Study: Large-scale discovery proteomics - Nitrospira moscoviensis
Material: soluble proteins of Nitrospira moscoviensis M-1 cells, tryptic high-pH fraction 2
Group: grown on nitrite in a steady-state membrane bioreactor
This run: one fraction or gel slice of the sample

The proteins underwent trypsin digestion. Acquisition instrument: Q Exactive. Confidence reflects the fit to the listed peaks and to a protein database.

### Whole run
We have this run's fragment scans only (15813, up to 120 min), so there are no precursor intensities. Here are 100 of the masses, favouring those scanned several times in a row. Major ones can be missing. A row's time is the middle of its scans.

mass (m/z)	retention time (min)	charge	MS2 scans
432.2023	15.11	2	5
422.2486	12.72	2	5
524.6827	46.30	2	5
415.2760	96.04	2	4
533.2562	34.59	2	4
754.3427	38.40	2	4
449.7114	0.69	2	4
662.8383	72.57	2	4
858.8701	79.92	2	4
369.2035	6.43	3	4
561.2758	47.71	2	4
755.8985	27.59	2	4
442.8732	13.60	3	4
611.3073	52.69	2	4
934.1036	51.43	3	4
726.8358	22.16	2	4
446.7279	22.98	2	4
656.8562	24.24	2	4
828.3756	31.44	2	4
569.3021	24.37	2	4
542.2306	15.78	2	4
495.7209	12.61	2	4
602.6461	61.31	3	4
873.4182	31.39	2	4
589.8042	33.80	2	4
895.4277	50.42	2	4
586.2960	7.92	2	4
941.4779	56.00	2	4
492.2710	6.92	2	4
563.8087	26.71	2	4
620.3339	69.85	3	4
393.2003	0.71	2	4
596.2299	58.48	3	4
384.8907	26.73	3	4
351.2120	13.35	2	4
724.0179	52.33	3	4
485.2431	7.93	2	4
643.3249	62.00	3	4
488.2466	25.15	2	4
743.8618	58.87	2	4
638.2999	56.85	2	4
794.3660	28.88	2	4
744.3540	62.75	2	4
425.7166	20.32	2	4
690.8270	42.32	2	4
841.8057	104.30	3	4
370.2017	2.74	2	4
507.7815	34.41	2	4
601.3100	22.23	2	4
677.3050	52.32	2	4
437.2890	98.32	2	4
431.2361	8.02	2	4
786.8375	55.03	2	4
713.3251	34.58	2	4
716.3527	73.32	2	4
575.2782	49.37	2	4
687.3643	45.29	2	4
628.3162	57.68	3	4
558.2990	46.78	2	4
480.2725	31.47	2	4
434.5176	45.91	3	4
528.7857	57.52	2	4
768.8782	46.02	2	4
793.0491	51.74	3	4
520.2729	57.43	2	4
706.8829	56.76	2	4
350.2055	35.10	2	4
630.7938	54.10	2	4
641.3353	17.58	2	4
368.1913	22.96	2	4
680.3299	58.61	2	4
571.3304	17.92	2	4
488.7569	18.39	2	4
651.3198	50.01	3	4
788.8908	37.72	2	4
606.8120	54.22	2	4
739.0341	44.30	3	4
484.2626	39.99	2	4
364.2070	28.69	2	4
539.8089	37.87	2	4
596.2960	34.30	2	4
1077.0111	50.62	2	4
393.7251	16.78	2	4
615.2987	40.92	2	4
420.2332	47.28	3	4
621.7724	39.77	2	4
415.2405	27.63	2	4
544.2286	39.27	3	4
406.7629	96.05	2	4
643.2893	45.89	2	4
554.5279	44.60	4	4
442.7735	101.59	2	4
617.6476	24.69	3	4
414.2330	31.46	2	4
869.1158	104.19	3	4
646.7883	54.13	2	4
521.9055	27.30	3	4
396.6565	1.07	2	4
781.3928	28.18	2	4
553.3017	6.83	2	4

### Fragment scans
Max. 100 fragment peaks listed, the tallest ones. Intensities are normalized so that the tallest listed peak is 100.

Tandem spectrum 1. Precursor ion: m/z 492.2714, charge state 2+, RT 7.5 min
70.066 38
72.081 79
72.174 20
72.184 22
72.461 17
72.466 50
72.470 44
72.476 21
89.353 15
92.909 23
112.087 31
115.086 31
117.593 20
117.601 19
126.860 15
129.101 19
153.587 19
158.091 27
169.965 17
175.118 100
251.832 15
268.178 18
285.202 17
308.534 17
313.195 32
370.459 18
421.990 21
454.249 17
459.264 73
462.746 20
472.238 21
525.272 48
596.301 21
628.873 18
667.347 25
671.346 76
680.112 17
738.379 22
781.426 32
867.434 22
Peak assignments: 70.066 imm. P, 72.081 imm. V, 112.087 imm. R-NH3, 129.101 a2, 158.091 y1-NH3, 175.118 y1, 285.202 a3, 313.195 b3, 459.264 y5, 525.272 b5, 596.301 b6, 667.347 b7, 671.346 y7, 738.379 b8, 867.434 y9-NH3
Leading candidate: VGRPDAAAAR (firm, 99%)

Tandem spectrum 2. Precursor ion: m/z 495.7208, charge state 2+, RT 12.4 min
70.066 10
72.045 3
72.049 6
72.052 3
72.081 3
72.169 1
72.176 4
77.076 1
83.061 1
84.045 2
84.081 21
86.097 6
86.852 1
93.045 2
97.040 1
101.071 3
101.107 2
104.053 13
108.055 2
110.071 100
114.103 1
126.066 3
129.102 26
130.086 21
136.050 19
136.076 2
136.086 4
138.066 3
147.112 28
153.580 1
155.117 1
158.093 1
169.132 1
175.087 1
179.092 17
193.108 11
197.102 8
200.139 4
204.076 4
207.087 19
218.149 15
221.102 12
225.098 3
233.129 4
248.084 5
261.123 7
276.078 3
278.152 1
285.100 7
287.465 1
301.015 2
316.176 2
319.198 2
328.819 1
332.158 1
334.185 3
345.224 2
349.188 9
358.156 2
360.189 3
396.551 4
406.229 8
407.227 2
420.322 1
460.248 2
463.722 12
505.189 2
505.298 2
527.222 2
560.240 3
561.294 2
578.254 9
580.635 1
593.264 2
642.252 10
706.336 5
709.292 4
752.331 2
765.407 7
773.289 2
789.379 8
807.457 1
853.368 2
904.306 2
Peak assignments: 84.045 imm. E-H2O, 84.081 imm. K-NH3, 86.097 imm. L/I, 101.107 imm. K, 104.053 imm. M, 110.071 imm. H, 129.102 y1-H2O, 130.086 y1-NH3, 147.112 y1, 200.139 y2-H2O, 218.149 y2, 221.102 b2-CH4SO, 233.129 internal M(+15.99)L-CO, 261.123 internal M(+15.99)L, 285.100 b2, 332.158 y3-NH3, 334.185 b3-CH4SO, 349.188 y3, 358.156 internal LED, 463.722 precursor-CH4SO++, 527.222 b4, 578.254 b5-CH4SO, 593.264 y5, 642.252 b5, 706.336 y6, 709.292 b6-CH4SO, 773.289 b6, 789.379 y7-CH4SO, 853.368 y7
Leading candidate: HM(+15.99)LEDMAK (firm, 99%)

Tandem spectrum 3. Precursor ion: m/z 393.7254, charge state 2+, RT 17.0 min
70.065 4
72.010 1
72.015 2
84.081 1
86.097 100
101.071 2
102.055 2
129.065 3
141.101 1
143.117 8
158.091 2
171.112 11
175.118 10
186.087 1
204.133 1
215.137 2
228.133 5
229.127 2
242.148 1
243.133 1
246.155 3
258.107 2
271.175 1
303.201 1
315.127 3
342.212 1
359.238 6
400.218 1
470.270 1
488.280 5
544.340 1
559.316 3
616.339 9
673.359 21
Peak assignments: 86.097 imm. L/I, 101.071 internal GA-CO, 102.055 imm. E, 129.065 internal GA, 143.117 a2, 158.091 y1-NH3, 171.112 b2, 175.118 y1, 186.087 internal GGA, 215.137 internal EI-CO, 228.133 b3, 229.127 y2-NH3, 243.133 internal EI, 246.155 y2, 258.107 internal GAE, 315.127 internal GGAE, 342.212 y3-NH3, 359.238 y3, 470.270 y4-H2O, 488.280 y4, 559.316 y5, 616.339 y6, 673.359 y7
Leading candidate: LGGAEIAR (firm, 99%)

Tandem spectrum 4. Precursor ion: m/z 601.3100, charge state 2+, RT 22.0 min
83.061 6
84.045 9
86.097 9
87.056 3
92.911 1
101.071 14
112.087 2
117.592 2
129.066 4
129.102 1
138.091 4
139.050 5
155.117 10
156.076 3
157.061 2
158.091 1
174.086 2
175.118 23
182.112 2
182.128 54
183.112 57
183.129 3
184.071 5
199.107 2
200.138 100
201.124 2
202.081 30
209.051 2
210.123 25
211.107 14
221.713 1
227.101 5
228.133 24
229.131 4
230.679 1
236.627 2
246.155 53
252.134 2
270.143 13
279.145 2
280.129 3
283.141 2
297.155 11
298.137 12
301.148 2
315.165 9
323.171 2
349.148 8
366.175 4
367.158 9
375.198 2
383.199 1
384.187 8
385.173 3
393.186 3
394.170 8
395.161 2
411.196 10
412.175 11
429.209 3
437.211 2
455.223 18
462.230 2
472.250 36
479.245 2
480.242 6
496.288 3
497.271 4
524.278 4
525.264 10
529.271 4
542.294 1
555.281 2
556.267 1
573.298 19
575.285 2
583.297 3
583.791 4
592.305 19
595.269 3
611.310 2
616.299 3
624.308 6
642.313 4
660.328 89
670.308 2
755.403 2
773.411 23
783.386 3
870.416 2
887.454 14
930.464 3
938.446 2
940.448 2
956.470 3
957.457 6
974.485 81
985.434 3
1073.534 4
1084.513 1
Peak assignments: 84.045 imm. E-H2O, 86.097 imm. L/I, 87.056 imm. N, 101.071 a1, 112.087 imm. R-NH3, 158.091 y1-NH3, 174.086 internal SN-CO, 175.118 y1, 183.112 internal IS-H2O, 184.071 internal SN-H2O, 199.107 internal TP, 200.138 a2, 201.124 internal IS, 202.081 internal SN, 210.123 b2-H2O, 211.107 b2-NH3, 227.101 internal PE, 228.133 b2, 229.131 y2-NH3, 246.155 y2, 283.141 internal VSN-H2O, 297.155 b3-H2O, 298.137 b3-NH3, 301.148 internal VSN, 315.165 b3, 375.198 y3, 411.196 b4-H2O, 429.209 b4, 455.223 y4-NH3, 472.250 y4, 524.278 b5-H2O, 525.264 b5-NH3, 542.294 b5, 555.281 y5-H2O, 556.267 y5-NH3, 573.298 y5, 592.305 precursor-H2O++, 611.310 b6-H2O, 642.313 y6-H2O, 660.328 y6, 755.403 y7-H2O, 773.411 y7, 887.454 y8, 938.446 b9-H2O, 956.470 b9, 957.457 y9-NH3, 974.485 y9
Leading candidate: QVSNISTPEAR (firm, 99%)

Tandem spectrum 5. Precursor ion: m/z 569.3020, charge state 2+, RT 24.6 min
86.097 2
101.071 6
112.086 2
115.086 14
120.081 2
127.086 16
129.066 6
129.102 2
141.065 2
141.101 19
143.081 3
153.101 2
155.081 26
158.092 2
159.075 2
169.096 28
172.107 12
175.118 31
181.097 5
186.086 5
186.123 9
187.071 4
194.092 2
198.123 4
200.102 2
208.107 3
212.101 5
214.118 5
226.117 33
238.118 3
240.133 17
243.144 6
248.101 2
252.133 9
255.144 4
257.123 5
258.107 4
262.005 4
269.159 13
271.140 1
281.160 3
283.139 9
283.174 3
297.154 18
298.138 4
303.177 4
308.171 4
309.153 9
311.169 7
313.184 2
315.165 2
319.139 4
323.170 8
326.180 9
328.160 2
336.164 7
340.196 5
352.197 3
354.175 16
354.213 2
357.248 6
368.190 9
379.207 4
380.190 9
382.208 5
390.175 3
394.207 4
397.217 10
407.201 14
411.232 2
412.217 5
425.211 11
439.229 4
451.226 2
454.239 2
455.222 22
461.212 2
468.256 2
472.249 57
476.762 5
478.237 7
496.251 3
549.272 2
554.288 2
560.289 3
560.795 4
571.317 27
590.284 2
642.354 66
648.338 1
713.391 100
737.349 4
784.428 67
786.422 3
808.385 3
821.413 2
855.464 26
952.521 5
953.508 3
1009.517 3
Peak assignments: 101.071 a2, 112.086 imm. R-NH3, 115.086 internal AA-CO, 127.086 internal GP-CO, 129.066 b2, 141.101 internal PA-CO, 143.081 internal AA, 155.081 internal GP, 158.092 a3, 169.096 internal PA, 175.118 y1, 186.086 b3, 214.118 internal AAA, 226.117 internal AGP, 240.133 internal PAA, 255.144 a4, 283.139 b4, 297.154 internal AGPA, 298.138 internal PAE, 311.169 internal PAAA, 313.184 internal AAAV, 326.180 a5, 336.164 b5-H2O, 354.175 b5, 382.208 internal PAAAA, 397.217 a6, 407.201 b6-H2O, 425.211 b6, 454.239 y4-H2O, 455.222 y4-NH3, 468.256 a7, 472.249 y4, 476.762 y10++, 478.237 b7-H2O, 496.251 b7, 549.272 b8-H2O, 554.288 y5-NH3, 571.317 y5, 642.354 y6, 648.338 b9-H2O, 713.391 y7, 784.428 y8, 855.464 y9, 952.521 y10
Leading candidate: GAGPAAAAVPAER (firm, 99%)

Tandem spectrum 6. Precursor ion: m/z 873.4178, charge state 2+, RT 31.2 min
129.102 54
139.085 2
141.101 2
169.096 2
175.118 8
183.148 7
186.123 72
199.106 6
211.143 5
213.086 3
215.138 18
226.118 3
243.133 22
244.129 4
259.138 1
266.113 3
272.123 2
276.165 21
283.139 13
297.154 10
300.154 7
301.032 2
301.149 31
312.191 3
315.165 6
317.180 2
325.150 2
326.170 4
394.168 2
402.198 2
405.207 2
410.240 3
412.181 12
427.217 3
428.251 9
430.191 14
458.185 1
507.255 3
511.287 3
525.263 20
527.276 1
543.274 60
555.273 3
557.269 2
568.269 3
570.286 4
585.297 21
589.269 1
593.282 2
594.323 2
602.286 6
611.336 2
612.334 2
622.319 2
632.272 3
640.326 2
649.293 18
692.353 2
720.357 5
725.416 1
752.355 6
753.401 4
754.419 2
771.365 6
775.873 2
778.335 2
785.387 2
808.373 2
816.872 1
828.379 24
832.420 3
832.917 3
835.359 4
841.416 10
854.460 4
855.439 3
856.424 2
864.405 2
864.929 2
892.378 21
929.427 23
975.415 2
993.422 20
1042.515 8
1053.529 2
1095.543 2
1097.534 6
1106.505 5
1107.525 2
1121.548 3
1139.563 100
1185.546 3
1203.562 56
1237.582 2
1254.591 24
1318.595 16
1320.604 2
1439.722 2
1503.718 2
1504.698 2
Peak assignments: 175.118 y1, 215.138 a2, 243.133 b2, 259.138 y2-NH3, 276.165 y2, 297.154 internal EGK-H2O, 300.154 b3, 301.149 internal GKD, 312.191 internal PLT, 315.165 internal EGK, 326.170 internal DPL, 405.207 y3, 410.240 b4-H2O, 427.217 internal DPLT, 428.251 b4, 430.191 internal EGKD, 525.263 b5-H2O, 543.274 b5, 555.273 internal PLTGGE, 570.286 y11-CH4SO++, 585.297 y5-CH4SO, 593.282 y11-H2O++, 602.286 y11++, 612.334 a6, 622.319 b6-H2O, 632.272 y5-NH3, 640.326 b6, 649.293 y5, 720.357 y14-CH4SO++, 752.355 y14++, 778.335 y6, 816.872 y15++, 828.379 y8-CH4SO, 835.359 y7, 841.416 precursor-CH4SO++, 854.460 b8, 864.405 precursor-H2O++, 892.378 y8, 929.427 y9-CH4SO, 975.415 y9-H2O, 993.422 y9, 1042.515 y10-CH4SO, 1097.534 b11, 1106.505 y10, 1139.563 y11-CH4SO, 1185.546 y11-H2O, 1203.562 y11, 1254.591 y12-CH4SO, 1318.595 y12
Leading candidate: IEGKDPLTGGEPM(+15.99)ETR (firm, 99%)

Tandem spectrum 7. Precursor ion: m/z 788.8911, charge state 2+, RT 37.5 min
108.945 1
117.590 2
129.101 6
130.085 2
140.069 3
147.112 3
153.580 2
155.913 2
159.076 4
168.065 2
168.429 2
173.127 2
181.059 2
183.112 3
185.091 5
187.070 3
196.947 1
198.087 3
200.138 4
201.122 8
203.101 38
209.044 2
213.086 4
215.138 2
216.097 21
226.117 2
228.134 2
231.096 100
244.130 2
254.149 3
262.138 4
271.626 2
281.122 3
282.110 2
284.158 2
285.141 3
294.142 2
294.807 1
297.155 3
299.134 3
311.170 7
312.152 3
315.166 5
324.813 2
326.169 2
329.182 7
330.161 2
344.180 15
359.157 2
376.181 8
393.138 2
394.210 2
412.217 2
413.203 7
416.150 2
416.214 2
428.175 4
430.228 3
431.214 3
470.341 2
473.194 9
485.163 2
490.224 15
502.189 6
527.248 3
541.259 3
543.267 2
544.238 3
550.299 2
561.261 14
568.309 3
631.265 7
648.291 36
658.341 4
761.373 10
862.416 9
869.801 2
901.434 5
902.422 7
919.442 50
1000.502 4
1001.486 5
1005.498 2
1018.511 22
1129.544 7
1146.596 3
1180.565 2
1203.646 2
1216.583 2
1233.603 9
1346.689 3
Peak assignments: 129.101 y1-H2O, 130.085 y1-NH3, 147.112 y1, 159.076 internal GT, 173.127 internal IS-CO, 183.112 internal IS-H2O, 198.087 internal SQ-H2O, 200.138 internal QV-CO, 201.122 internal IS, 203.101 a2, 213.086 b2-H2O, 215.138 internal TI, 216.097 internal SQ, 228.134 internal QV, 231.096 b2, 244.130 y2-H2O, 262.138 y2, 297.155 internal SQV-H2O, 311.170 internal ISQ-H2O, 315.166 internal SQV, 326.169 b3-H2O, 329.182 internal ISQ, 344.180 b3, 359.157 y3-NH3, 376.181 y3, 413.203 b4-H2O, 431.214 b4, 473.194 y4-NH3, 490.224 y4, 541.259 b5-H2O, 544.238 y5-NH3, 561.261 y5, 631.265 y6-NH3, 648.291 y6, 658.341 b6, 761.373 y7, 862.416 y8, 901.434 y9-H2O, 902.422 y9-NH3, 919.442 y9, 1000.502 y10-H2O, 1001.486 y10-NH3, 1018.511 y10, 1129.544 y11-NH3, 1216.583 y12-NH3, 1233.603 y12, 1346.689 y13
Leading candidate: TEISQVGTISANNDK (firm, 99%)

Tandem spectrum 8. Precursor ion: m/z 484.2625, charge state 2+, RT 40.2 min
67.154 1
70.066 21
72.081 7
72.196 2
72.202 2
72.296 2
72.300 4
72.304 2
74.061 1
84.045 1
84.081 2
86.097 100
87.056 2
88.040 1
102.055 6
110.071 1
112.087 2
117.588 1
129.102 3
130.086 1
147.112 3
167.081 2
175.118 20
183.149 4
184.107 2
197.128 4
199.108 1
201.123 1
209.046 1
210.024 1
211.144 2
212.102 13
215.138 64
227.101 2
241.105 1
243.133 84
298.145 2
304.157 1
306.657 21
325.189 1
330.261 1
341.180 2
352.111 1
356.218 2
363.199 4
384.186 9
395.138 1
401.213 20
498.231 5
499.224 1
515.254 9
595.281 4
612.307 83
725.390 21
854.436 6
Peak assignments: 70.066 imm. P, 84.045 imm. E-H2O, 86.097 imm. L/I, 87.056 imm. N, 102.055 imm. E, 112.087 imm. R-NH3, 175.118 y1, 183.149 internal LP-CO, 184.107 internal PN-CO, 199.108 internal PE-CO, 211.144 internal LP, 212.102 internal PN, 215.138 a2, 227.101 internal PE, 243.133 b2, 298.145 y5-NH3++, 304.157 y2, 306.657 y5++, 356.218 b3, 363.199 y6++, 384.186 y3-NH3, 401.213 y3, 498.231 y4-NH3, 515.254 y4, 595.281 y5-NH3, 612.307 y5, 725.390 y6, 854.436 y7
Leading candidate: LELPNPER (firm, 99%)

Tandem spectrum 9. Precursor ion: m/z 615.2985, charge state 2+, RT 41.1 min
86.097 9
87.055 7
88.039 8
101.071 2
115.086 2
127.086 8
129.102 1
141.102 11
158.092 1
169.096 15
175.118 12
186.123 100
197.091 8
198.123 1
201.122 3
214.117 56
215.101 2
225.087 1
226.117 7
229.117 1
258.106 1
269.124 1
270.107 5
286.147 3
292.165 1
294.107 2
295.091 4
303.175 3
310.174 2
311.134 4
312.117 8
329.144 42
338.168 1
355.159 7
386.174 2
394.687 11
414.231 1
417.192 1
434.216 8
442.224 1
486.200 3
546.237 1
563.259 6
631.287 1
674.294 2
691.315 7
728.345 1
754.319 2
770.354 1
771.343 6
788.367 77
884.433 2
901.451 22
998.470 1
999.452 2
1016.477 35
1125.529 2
Peak assignments: 86.097 imm. L/I, 87.055 a1, 88.039 imm. D, 101.071 imm. Q, 158.092 y1-NH3, 175.118 y1, 186.123 a2, 197.091 b2-NH3, 198.123 internal PQ-CO, 201.122 internal DL-CO, 214.117 b2, 215.101 internal VD, 226.117 internal PQ, 229.117 internal DL, 258.106 internal QE, 286.147 y2-NH3, 303.175 y2, 311.134 b3-H2O, 312.117 b3-NH3, 329.144 b3, 355.159 internal PQE, 386.174 y6-NH3++, 394.687 y6++, 414.231 a4, 417.192 y3-NH3, 434.216 y3, 442.224 b4, 486.200 internal PQEM, 546.237 y4-NH3, 563.259 y4, 674.294 y5-NH3, 691.315 y5, 770.354 y6-H2O, 771.343 y6-NH3, 788.367 y6, 884.433 y7-NH3, 901.451 y7, 998.470 y8-H2O, 999.452 y8-NH3, 1016.477 y8
Leading candidate: NVDLPQEMQR (firm, 99%)

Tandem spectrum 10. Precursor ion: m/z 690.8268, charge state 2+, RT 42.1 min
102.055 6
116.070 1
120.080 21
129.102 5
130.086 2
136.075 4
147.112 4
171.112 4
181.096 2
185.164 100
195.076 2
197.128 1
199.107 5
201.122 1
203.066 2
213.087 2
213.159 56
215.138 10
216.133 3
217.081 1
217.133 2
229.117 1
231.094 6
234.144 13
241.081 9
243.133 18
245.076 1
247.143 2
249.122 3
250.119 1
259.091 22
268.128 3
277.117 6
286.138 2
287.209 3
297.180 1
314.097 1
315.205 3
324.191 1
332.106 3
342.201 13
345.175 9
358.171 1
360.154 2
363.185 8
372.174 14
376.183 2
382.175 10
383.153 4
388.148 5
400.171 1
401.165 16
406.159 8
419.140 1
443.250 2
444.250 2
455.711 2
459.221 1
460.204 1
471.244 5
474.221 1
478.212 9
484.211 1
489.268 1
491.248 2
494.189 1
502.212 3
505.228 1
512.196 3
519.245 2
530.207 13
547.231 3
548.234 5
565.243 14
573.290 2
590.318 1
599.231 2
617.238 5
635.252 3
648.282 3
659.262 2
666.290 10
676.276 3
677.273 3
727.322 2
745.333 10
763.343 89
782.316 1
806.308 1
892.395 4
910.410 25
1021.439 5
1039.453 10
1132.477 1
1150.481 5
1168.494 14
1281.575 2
Peak assignments: 102.055 imm. E, 120.080 imm. F, 129.102 y1-H2O, 130.086 y1-NH3, 147.112 y1, 171.112 internal PT-CO, 181.096 internal PT-H2O, 185.164 a2, 199.107 internal PT, 203.066 internal SD, 213.159 b2, 215.138 internal LE-CO, 216.133 y2-H2O, 217.081 internal ES, 231.094 internal EE-CO, 234.144 y2, 241.081 internal EE-H2O, 243.133 internal LE, 245.076 internal DE, 249.122 internal EF-CO, 259.091 internal EE, 268.128 internal PTS-H2O, 277.117 internal EF, 286.138 internal PTS, 314.097 internal SDE-H2O, 324.191 b3-H2O, 332.106 internal SDE, 342.201 b3, 345.175 y3-H2O, 363.185 y3, 372.174 internal LEE, 382.175 y7++, 388.148 internal EEF-H2O, 401.165 internal PTSD, 406.159 internal EEF, 419.140 internal SDES, 443.250 a4, 455.711 y8++, 460.204 y4-H2O, 471.244 b4, 478.212 y4, 519.245 internal LEEF, 530.207 internal PTSDE, 547.231 y5-H2O, 565.243 y5, 617.238 internal PTSDES, 648.282 y6-H2O, 666.290 y6, 745.333 y7-H2O, 763.343 y7, 892.395 y8-H2O, 910.410 y8, 1021.439 y9-H2O, 1039.453 y9, 1150.481 y10-H2O, 1168.494 y10, 1281.575 y11
Leading candidate: VLEEFPTSDESK (firm, 99%)

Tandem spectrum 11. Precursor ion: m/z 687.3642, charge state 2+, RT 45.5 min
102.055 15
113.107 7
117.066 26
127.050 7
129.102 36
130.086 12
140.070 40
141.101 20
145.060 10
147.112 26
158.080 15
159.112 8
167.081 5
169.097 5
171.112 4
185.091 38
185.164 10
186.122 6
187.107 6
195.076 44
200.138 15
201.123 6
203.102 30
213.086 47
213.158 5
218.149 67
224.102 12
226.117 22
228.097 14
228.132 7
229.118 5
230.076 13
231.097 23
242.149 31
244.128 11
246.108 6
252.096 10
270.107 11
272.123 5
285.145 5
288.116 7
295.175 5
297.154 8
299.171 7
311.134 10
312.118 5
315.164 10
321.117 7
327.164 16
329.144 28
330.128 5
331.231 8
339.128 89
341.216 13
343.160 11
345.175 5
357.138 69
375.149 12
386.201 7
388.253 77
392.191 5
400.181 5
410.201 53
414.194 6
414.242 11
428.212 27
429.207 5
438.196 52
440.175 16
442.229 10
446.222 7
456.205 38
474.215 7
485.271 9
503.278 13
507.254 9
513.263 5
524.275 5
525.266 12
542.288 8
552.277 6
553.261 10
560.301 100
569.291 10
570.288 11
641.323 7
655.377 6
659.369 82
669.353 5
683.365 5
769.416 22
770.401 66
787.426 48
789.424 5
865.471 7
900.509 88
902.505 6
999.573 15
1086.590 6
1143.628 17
Peak assignments: 102.055 a1, 117.066 internal GS-CO, 127.050 internal GS-H2O, 129.102 y1-H2O, 130.086 y1-NH3, 145.060 internal GS, 147.112 y1, 159.112 internal SV-CO, 169.097 internal SV-H2O, 171.112 internal GI, 185.164 internal VI-CO, 187.107 internal SV, 200.138 y2-H2O, 201.123 y2-NH3, 203.102 a2, 213.086 b2-H2O, 213.158 internal VI, 218.149 y2, 226.117 internal GSV-H2O, 228.097 internal TGS-H2O, 228.132 internal QV, 230.076 internal GDG, 231.097 b2, 242.149 internal IQ, 244.128 internal GSV, 246.108 internal TGS, 270.107 b3-H2O, 272.123 internal VGD, 288.116 b3, 329.144 internal VGDG, 331.231 y3, 341.216 internal VIQ, 343.160 internal GDGI, 345.175 internal TGSV, 357.138 b4-H2O, 375.149 b4, 388.253 y4, 400.181 internal QVGD, 446.222 a5, 456.205 b5-H2O, 474.215 b5, 485.271 y5-H2O, 503.278 y5, 542.288 y6-H2O, 560.301 y6, 569.291 b6-H2O, 659.369 y7, 769.416 y8-H2O, 770.401 y8-NH3, 787.426 y8, 900.509 y9, 999.573 y10, 1143.628 y12
Leading candidate: ETGSVIQVGDGIAK (firm, 99%)

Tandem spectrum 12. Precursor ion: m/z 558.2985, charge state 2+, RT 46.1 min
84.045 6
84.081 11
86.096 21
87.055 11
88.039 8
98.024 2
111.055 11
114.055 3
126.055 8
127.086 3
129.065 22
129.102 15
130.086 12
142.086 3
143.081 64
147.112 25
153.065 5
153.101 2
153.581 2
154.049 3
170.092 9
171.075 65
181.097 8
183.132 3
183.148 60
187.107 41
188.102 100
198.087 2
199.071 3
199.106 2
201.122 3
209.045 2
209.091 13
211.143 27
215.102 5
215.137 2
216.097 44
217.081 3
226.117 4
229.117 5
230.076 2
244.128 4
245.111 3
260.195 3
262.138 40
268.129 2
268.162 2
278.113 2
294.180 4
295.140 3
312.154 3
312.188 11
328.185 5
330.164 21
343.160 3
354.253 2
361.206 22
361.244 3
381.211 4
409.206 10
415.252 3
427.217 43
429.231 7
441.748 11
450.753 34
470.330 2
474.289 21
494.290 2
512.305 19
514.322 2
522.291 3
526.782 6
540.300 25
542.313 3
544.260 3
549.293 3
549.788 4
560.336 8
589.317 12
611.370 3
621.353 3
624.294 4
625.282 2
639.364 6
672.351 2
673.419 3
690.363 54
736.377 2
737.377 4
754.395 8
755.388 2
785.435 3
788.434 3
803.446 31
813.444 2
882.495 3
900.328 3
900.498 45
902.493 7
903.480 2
Peak assignments: 84.081 imm. K-NH3, 86.096 imm. L/I, 87.055 a1, 88.039 imm. D, 129.102 y1-H2O, 130.086 y1-NH3, 147.112 y1, 181.097 internal TP-H2O, 183.148 internal PL-CO, 188.102 a2, 198.087 b2-H2O, 199.071 b2-NH3, 199.106 internal TP, 201.122 internal DI-CO, 211.143 internal PL, 215.137 internal LT, 216.097 b2, 217.081 internal TD, 229.117 internal DI, 244.128 y2-H2O, 245.111 y2-NH3, 262.138 y2, 294.180 internal TPL-H2O, 295.140 b3-H2O, 312.154 internal LTD-H2O, 312.188 internal TPL, 328.185 internal DIV, 330.164 internal LTD, 361.206 y3, 409.206 b4-NH3, 427.217 internal PLTD, 429.231 internal TDIV, 441.748 y8-H2O++, 450.753 y8++, 474.289 y4, 540.300 internal PLTDI, 549.293 precursor-H2O++, 549.788 precursor-NH3++, 589.317 y5, 624.294 b6-H2O, 625.282 b6-NH3, 639.364 internal PLTDIV, 672.351 y6-H2O, 690.363 y6, 737.377 b7-H2O, 755.388 b7, 785.435 y7-H2O, 803.446 y7, 882.495 y8-H2O, 900.498 y8
Leading candidate: NTPLTDIVDK (firm, 99%)
Further peaks fit a co-eluting peptide: DVNDLAQTIK, charge 2, m/z 558.80; its peaks: 215.102 b2, 260.195 y2, 361.244 y3, 560.336 y5, 673.419 y6, 902.493 y8

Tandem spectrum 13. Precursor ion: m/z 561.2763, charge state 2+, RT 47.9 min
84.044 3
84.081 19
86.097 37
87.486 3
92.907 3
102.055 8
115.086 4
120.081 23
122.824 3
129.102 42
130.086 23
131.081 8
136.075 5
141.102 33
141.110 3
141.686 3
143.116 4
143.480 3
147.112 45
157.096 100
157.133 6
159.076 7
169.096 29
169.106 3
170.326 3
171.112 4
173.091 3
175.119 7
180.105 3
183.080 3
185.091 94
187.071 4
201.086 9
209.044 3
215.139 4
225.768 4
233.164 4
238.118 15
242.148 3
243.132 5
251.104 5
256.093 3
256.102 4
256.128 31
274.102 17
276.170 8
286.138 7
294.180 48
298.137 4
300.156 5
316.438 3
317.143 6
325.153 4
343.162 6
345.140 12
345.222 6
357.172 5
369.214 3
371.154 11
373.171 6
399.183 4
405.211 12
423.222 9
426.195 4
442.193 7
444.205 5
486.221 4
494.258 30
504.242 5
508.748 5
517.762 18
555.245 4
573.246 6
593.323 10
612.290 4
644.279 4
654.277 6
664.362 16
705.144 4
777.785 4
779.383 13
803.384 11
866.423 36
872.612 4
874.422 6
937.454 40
Peak assignments: 84.044 imm. E-H2O, 84.081 imm. K-NH3, 102.055 imm. E, 120.081 imm. F, 129.102 y1-H2O, 130.086 y1-NH3, 131.081 internal AS-CO, 141.102 internal PA-CO, 143.116 internal AV-CO, 147.112 y1, 157.096 a2, 159.076 internal AS, 169.096 internal PA, 171.112 internal AV, 173.091 internal AE-CO, 185.091 b2, 187.071 internal DA, 201.086 internal AE, 238.118 b3-H2O, 242.148 internal AVA, 256.093 internal ASD-H2O, 256.128 b3, 274.102 internal ASD, 276.170 y2-H2O, 286.138 internal DAV, 294.180 y2, 300.156 internal VAE, 325.153 b4-H2O, 343.162 b4, 345.140 internal ASDA, 357.172 internal DAVA, 371.154 internal PASD, 373.171 internal SDAV, 405.211 y3-H2O, 423.222 y3, 442.193 internal PASDA, 494.258 y4, 517.762 y10++, 593.323 y5, 664.362 y6, 779.383 y7, 866.423 y8, 937.454 y9
Leading candidate: SPASDAVAEFK (firm, 99%)

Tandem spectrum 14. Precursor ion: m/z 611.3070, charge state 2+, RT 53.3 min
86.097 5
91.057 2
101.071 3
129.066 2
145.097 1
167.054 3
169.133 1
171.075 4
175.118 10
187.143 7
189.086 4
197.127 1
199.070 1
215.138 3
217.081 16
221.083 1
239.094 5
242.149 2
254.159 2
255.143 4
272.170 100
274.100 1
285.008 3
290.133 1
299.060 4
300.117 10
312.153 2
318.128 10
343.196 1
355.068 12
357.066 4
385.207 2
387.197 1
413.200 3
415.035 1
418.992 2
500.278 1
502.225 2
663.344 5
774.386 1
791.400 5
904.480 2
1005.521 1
Peak assignments: 86.097 imm. L/I, 101.071 imm. Q, 175.118 y1, 187.143 internal TL-CO, 189.086 a2, 197.127 internal TL-H2O, 199.070 b2-H2O, 215.138 internal TL, 217.081 b2, 242.149 internal LQ, 254.159 y2-H2O, 255.143 y2-NH3, 272.170 y2, 290.133 a3, 300.117 b3-H2O, 318.128 b3, 343.196 internal TLQ, 387.197 y3, 413.200 b4-H2O, 500.278 y4, 663.344 y5, 791.400 y6, 904.480 y7
Leading candidate: TDTLQYLDPR (firm, 99%)

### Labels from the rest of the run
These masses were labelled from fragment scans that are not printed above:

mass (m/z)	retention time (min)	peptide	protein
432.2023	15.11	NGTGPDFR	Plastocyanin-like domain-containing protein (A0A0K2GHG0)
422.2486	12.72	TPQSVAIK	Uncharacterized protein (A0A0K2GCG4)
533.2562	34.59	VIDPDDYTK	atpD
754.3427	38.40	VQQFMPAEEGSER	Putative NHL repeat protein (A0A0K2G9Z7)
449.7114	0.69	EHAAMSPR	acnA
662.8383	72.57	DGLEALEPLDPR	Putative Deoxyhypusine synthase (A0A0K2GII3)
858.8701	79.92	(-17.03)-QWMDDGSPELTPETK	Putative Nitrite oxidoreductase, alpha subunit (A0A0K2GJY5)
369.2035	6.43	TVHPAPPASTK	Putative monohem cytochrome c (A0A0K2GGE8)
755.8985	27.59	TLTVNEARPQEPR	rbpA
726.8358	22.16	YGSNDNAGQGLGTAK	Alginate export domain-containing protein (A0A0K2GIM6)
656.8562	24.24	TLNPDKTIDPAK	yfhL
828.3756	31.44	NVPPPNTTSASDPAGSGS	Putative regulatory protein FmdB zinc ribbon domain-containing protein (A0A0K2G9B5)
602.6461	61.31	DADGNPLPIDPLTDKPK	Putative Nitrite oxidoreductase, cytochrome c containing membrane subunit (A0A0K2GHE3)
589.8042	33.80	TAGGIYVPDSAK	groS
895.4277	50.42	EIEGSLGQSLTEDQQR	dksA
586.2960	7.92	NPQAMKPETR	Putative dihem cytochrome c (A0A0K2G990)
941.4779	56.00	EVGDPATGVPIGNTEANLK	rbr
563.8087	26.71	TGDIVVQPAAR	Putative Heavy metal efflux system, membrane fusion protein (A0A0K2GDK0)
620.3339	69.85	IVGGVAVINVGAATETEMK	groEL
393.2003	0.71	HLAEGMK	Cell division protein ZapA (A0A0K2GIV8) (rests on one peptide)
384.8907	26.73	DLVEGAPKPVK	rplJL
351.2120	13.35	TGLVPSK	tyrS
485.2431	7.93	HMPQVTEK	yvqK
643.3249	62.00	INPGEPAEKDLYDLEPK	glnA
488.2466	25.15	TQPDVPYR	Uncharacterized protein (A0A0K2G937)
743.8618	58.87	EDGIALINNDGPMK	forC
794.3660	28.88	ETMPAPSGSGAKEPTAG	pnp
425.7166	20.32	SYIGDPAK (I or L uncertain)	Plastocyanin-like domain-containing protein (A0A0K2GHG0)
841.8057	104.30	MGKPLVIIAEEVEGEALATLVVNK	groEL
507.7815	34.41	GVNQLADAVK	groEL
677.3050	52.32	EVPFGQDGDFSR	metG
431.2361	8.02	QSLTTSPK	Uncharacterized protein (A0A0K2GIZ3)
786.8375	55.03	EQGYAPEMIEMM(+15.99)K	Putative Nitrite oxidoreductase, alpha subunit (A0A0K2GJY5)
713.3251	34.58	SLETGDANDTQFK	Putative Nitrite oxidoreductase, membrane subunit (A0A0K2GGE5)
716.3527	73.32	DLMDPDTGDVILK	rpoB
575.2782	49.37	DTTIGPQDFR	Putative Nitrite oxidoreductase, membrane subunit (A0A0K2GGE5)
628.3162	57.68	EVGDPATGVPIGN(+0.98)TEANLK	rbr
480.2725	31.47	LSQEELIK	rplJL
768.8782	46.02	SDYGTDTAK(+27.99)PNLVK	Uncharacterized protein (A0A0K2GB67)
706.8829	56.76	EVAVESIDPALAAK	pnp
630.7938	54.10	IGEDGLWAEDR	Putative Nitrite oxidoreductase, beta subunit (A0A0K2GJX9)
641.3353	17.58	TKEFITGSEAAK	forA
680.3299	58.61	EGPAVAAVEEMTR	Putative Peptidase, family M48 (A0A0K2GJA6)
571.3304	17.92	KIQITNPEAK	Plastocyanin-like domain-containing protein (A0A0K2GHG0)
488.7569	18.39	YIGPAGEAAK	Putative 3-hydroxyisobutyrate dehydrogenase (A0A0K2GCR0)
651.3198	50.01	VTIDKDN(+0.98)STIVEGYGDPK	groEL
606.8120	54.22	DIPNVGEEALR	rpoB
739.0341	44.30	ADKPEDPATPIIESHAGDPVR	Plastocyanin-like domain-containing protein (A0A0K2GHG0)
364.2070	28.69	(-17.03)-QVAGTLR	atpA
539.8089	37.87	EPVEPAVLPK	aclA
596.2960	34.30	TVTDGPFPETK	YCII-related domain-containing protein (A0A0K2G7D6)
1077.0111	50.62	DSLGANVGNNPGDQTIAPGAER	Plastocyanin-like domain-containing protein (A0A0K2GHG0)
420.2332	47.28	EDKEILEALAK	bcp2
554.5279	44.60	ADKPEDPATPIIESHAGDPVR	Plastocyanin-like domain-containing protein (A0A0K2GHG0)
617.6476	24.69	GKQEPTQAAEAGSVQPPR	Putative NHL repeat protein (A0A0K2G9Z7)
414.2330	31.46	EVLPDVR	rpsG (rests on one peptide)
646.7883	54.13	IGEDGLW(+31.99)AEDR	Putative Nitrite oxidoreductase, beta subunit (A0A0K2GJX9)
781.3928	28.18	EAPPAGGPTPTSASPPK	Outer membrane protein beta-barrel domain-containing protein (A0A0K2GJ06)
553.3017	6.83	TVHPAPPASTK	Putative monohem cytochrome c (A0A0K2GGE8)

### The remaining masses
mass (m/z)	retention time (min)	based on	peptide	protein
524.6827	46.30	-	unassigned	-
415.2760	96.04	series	probably a PEG-type polymer or detergent, in a series 44.026 Da apart in neutral mass	-
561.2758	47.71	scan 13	SPASDAVAEFK	malQ
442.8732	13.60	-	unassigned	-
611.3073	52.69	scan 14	TDTLQYLDPR	Putative Nitrite oxidoreductase, alpha subunit (A0A0K2GJY5)
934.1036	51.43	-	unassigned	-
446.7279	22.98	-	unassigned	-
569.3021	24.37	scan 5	GAGPAAAAVPAER	KOW domain-containing protein (A0A0K2GFR2)
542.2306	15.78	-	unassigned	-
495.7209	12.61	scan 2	HM(+15.99)LEDMAK	bfrB
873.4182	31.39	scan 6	IEGKDPLTGGEPM(+15.99)ETR	Putative Nitrite oxidoreductase, beta subunit (A0A0K2GJX9)
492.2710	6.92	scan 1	VGRPDAAAAR	arc
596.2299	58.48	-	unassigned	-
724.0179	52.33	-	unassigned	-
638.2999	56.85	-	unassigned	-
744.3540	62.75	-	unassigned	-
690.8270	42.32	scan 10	VLEEFPTSDESK	Putative Tol-Pal system protein YbgF (A0A0K2GGJ8)
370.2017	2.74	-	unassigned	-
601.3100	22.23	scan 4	QVSNISTPEAR	frr
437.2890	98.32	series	probably a PEG-type polymer or detergent, in a series 44.026 Da apart in neutral mass	-
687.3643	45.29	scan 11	ETGSVIQVGDGIAK	atpA
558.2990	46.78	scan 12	NTPLTDIVDK	aclB
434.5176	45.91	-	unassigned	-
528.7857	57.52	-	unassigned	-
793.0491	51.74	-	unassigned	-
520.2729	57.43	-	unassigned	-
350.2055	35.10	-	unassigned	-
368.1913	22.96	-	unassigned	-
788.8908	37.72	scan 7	TEISQVGTISANNDK	groEL
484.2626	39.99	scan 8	LELPNPER	Putative Heavy metal efflux system, membrane fusion protein (A0A0K2GDK0)
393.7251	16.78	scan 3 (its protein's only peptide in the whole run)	LGGAEIAR	rpsC (rests on one peptide)
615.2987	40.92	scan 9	NVDLPQEMQR	Protein QmcA (A0A0K2G754)
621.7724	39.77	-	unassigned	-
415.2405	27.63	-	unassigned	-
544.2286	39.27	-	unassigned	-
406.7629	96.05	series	probably a PEG-type polymer or detergent, in a series 44.026 Da apart in neutral mass	-
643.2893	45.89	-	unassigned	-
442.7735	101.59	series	probably a PEG-type polymer or detergent, in a series 44.026 Da apart in neutral mass	-
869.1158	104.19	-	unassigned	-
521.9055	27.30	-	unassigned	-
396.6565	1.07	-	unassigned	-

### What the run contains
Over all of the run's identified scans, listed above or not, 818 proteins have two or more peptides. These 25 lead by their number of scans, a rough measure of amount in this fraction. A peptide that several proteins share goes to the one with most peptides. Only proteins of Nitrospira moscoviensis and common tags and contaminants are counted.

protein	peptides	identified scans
Chaperonin GroEL (groEL, A0A0K2G9S5)	42	152
Putative Nitrite oxidoreductase, alpha subunit (NITMOv2_4538, A0A0K2GJY5)	32	135
Plastocyanin-like domain-containing protein (NITMOv2_3660, A0A0K2GHG0)	28	96
Putative Nitrite oxidoreductase, cytochrome c containing membrane subunit (NITMOv2_3640, A0A0K2GHE3)	17	78
Putative Nitrite oxidoreductase, beta subunit (NITMOv2_4533, A0A0K2GJX9)	16	74
DNA-directed RNA polymerase subunit beta' (rpoC, A0A0K2G9J9)	28	67
Putative Nitrite oxidoreductase, membrane subunit (NITMOv2_3624, A0A0K2GGE5)	9	59
OmpA-like domain-containing protein (NITMOv2_2507, A0A0K2GD97)	18	52
Glutamine synthetase (glnA, A0A0K2G9R8)	14	49
DNA-directed RNA polymerase subunit beta (rpoB, A0A0K2GAJ6)	23	48
Chaperone protein DnaK (dnaK, A0A0K2GDF1)	19	42
Isocitrate dehydrogenase [NADP] (idh, A0A0K2G8E9)	18	41
Uncharacterized protein (NITMOv2_1768, A0A0K2GB67)	9	41
Co-chaperonin GroES (groS, A0A0K2GAU8)	6	41
Putative RNA-binding protein RbpA (rbpA, A0A0K2GGK5)	4	32
Polyribonucleotide nucleotidyltransferase (pnp, A0A0K2GJQ2)	13	31
Aconitate hydratase A (acnA, A0A0K2G845)	10	31
Rubrerythrin (rbr, A0A0K2GJA4)	8	28
Putative NHL repeat protein (NITMOv2_1342, A0A0K2G9Z7)	8	25
Peroxiredoxin (bcp2, A0A0K2GIB3)	8	25
Cytochrome ubiquinol oxidase subunit I (NITMOv2_3643, A0A0K2GGF2)	6	25
DnaK suppressor protein (Modular protein) (dksA, A0A0K2G9N8)	4	25
Cysteine desulfurase IscS (iscS, A0A0K2GIC1)	8	24
Uncharacterized protein (NITMOv2_3620, A0A0K2GHC3)	9	23
Transcriptional regulator, LuxR family (NITMOv2_4457, A0A0K2GIR6)	3	23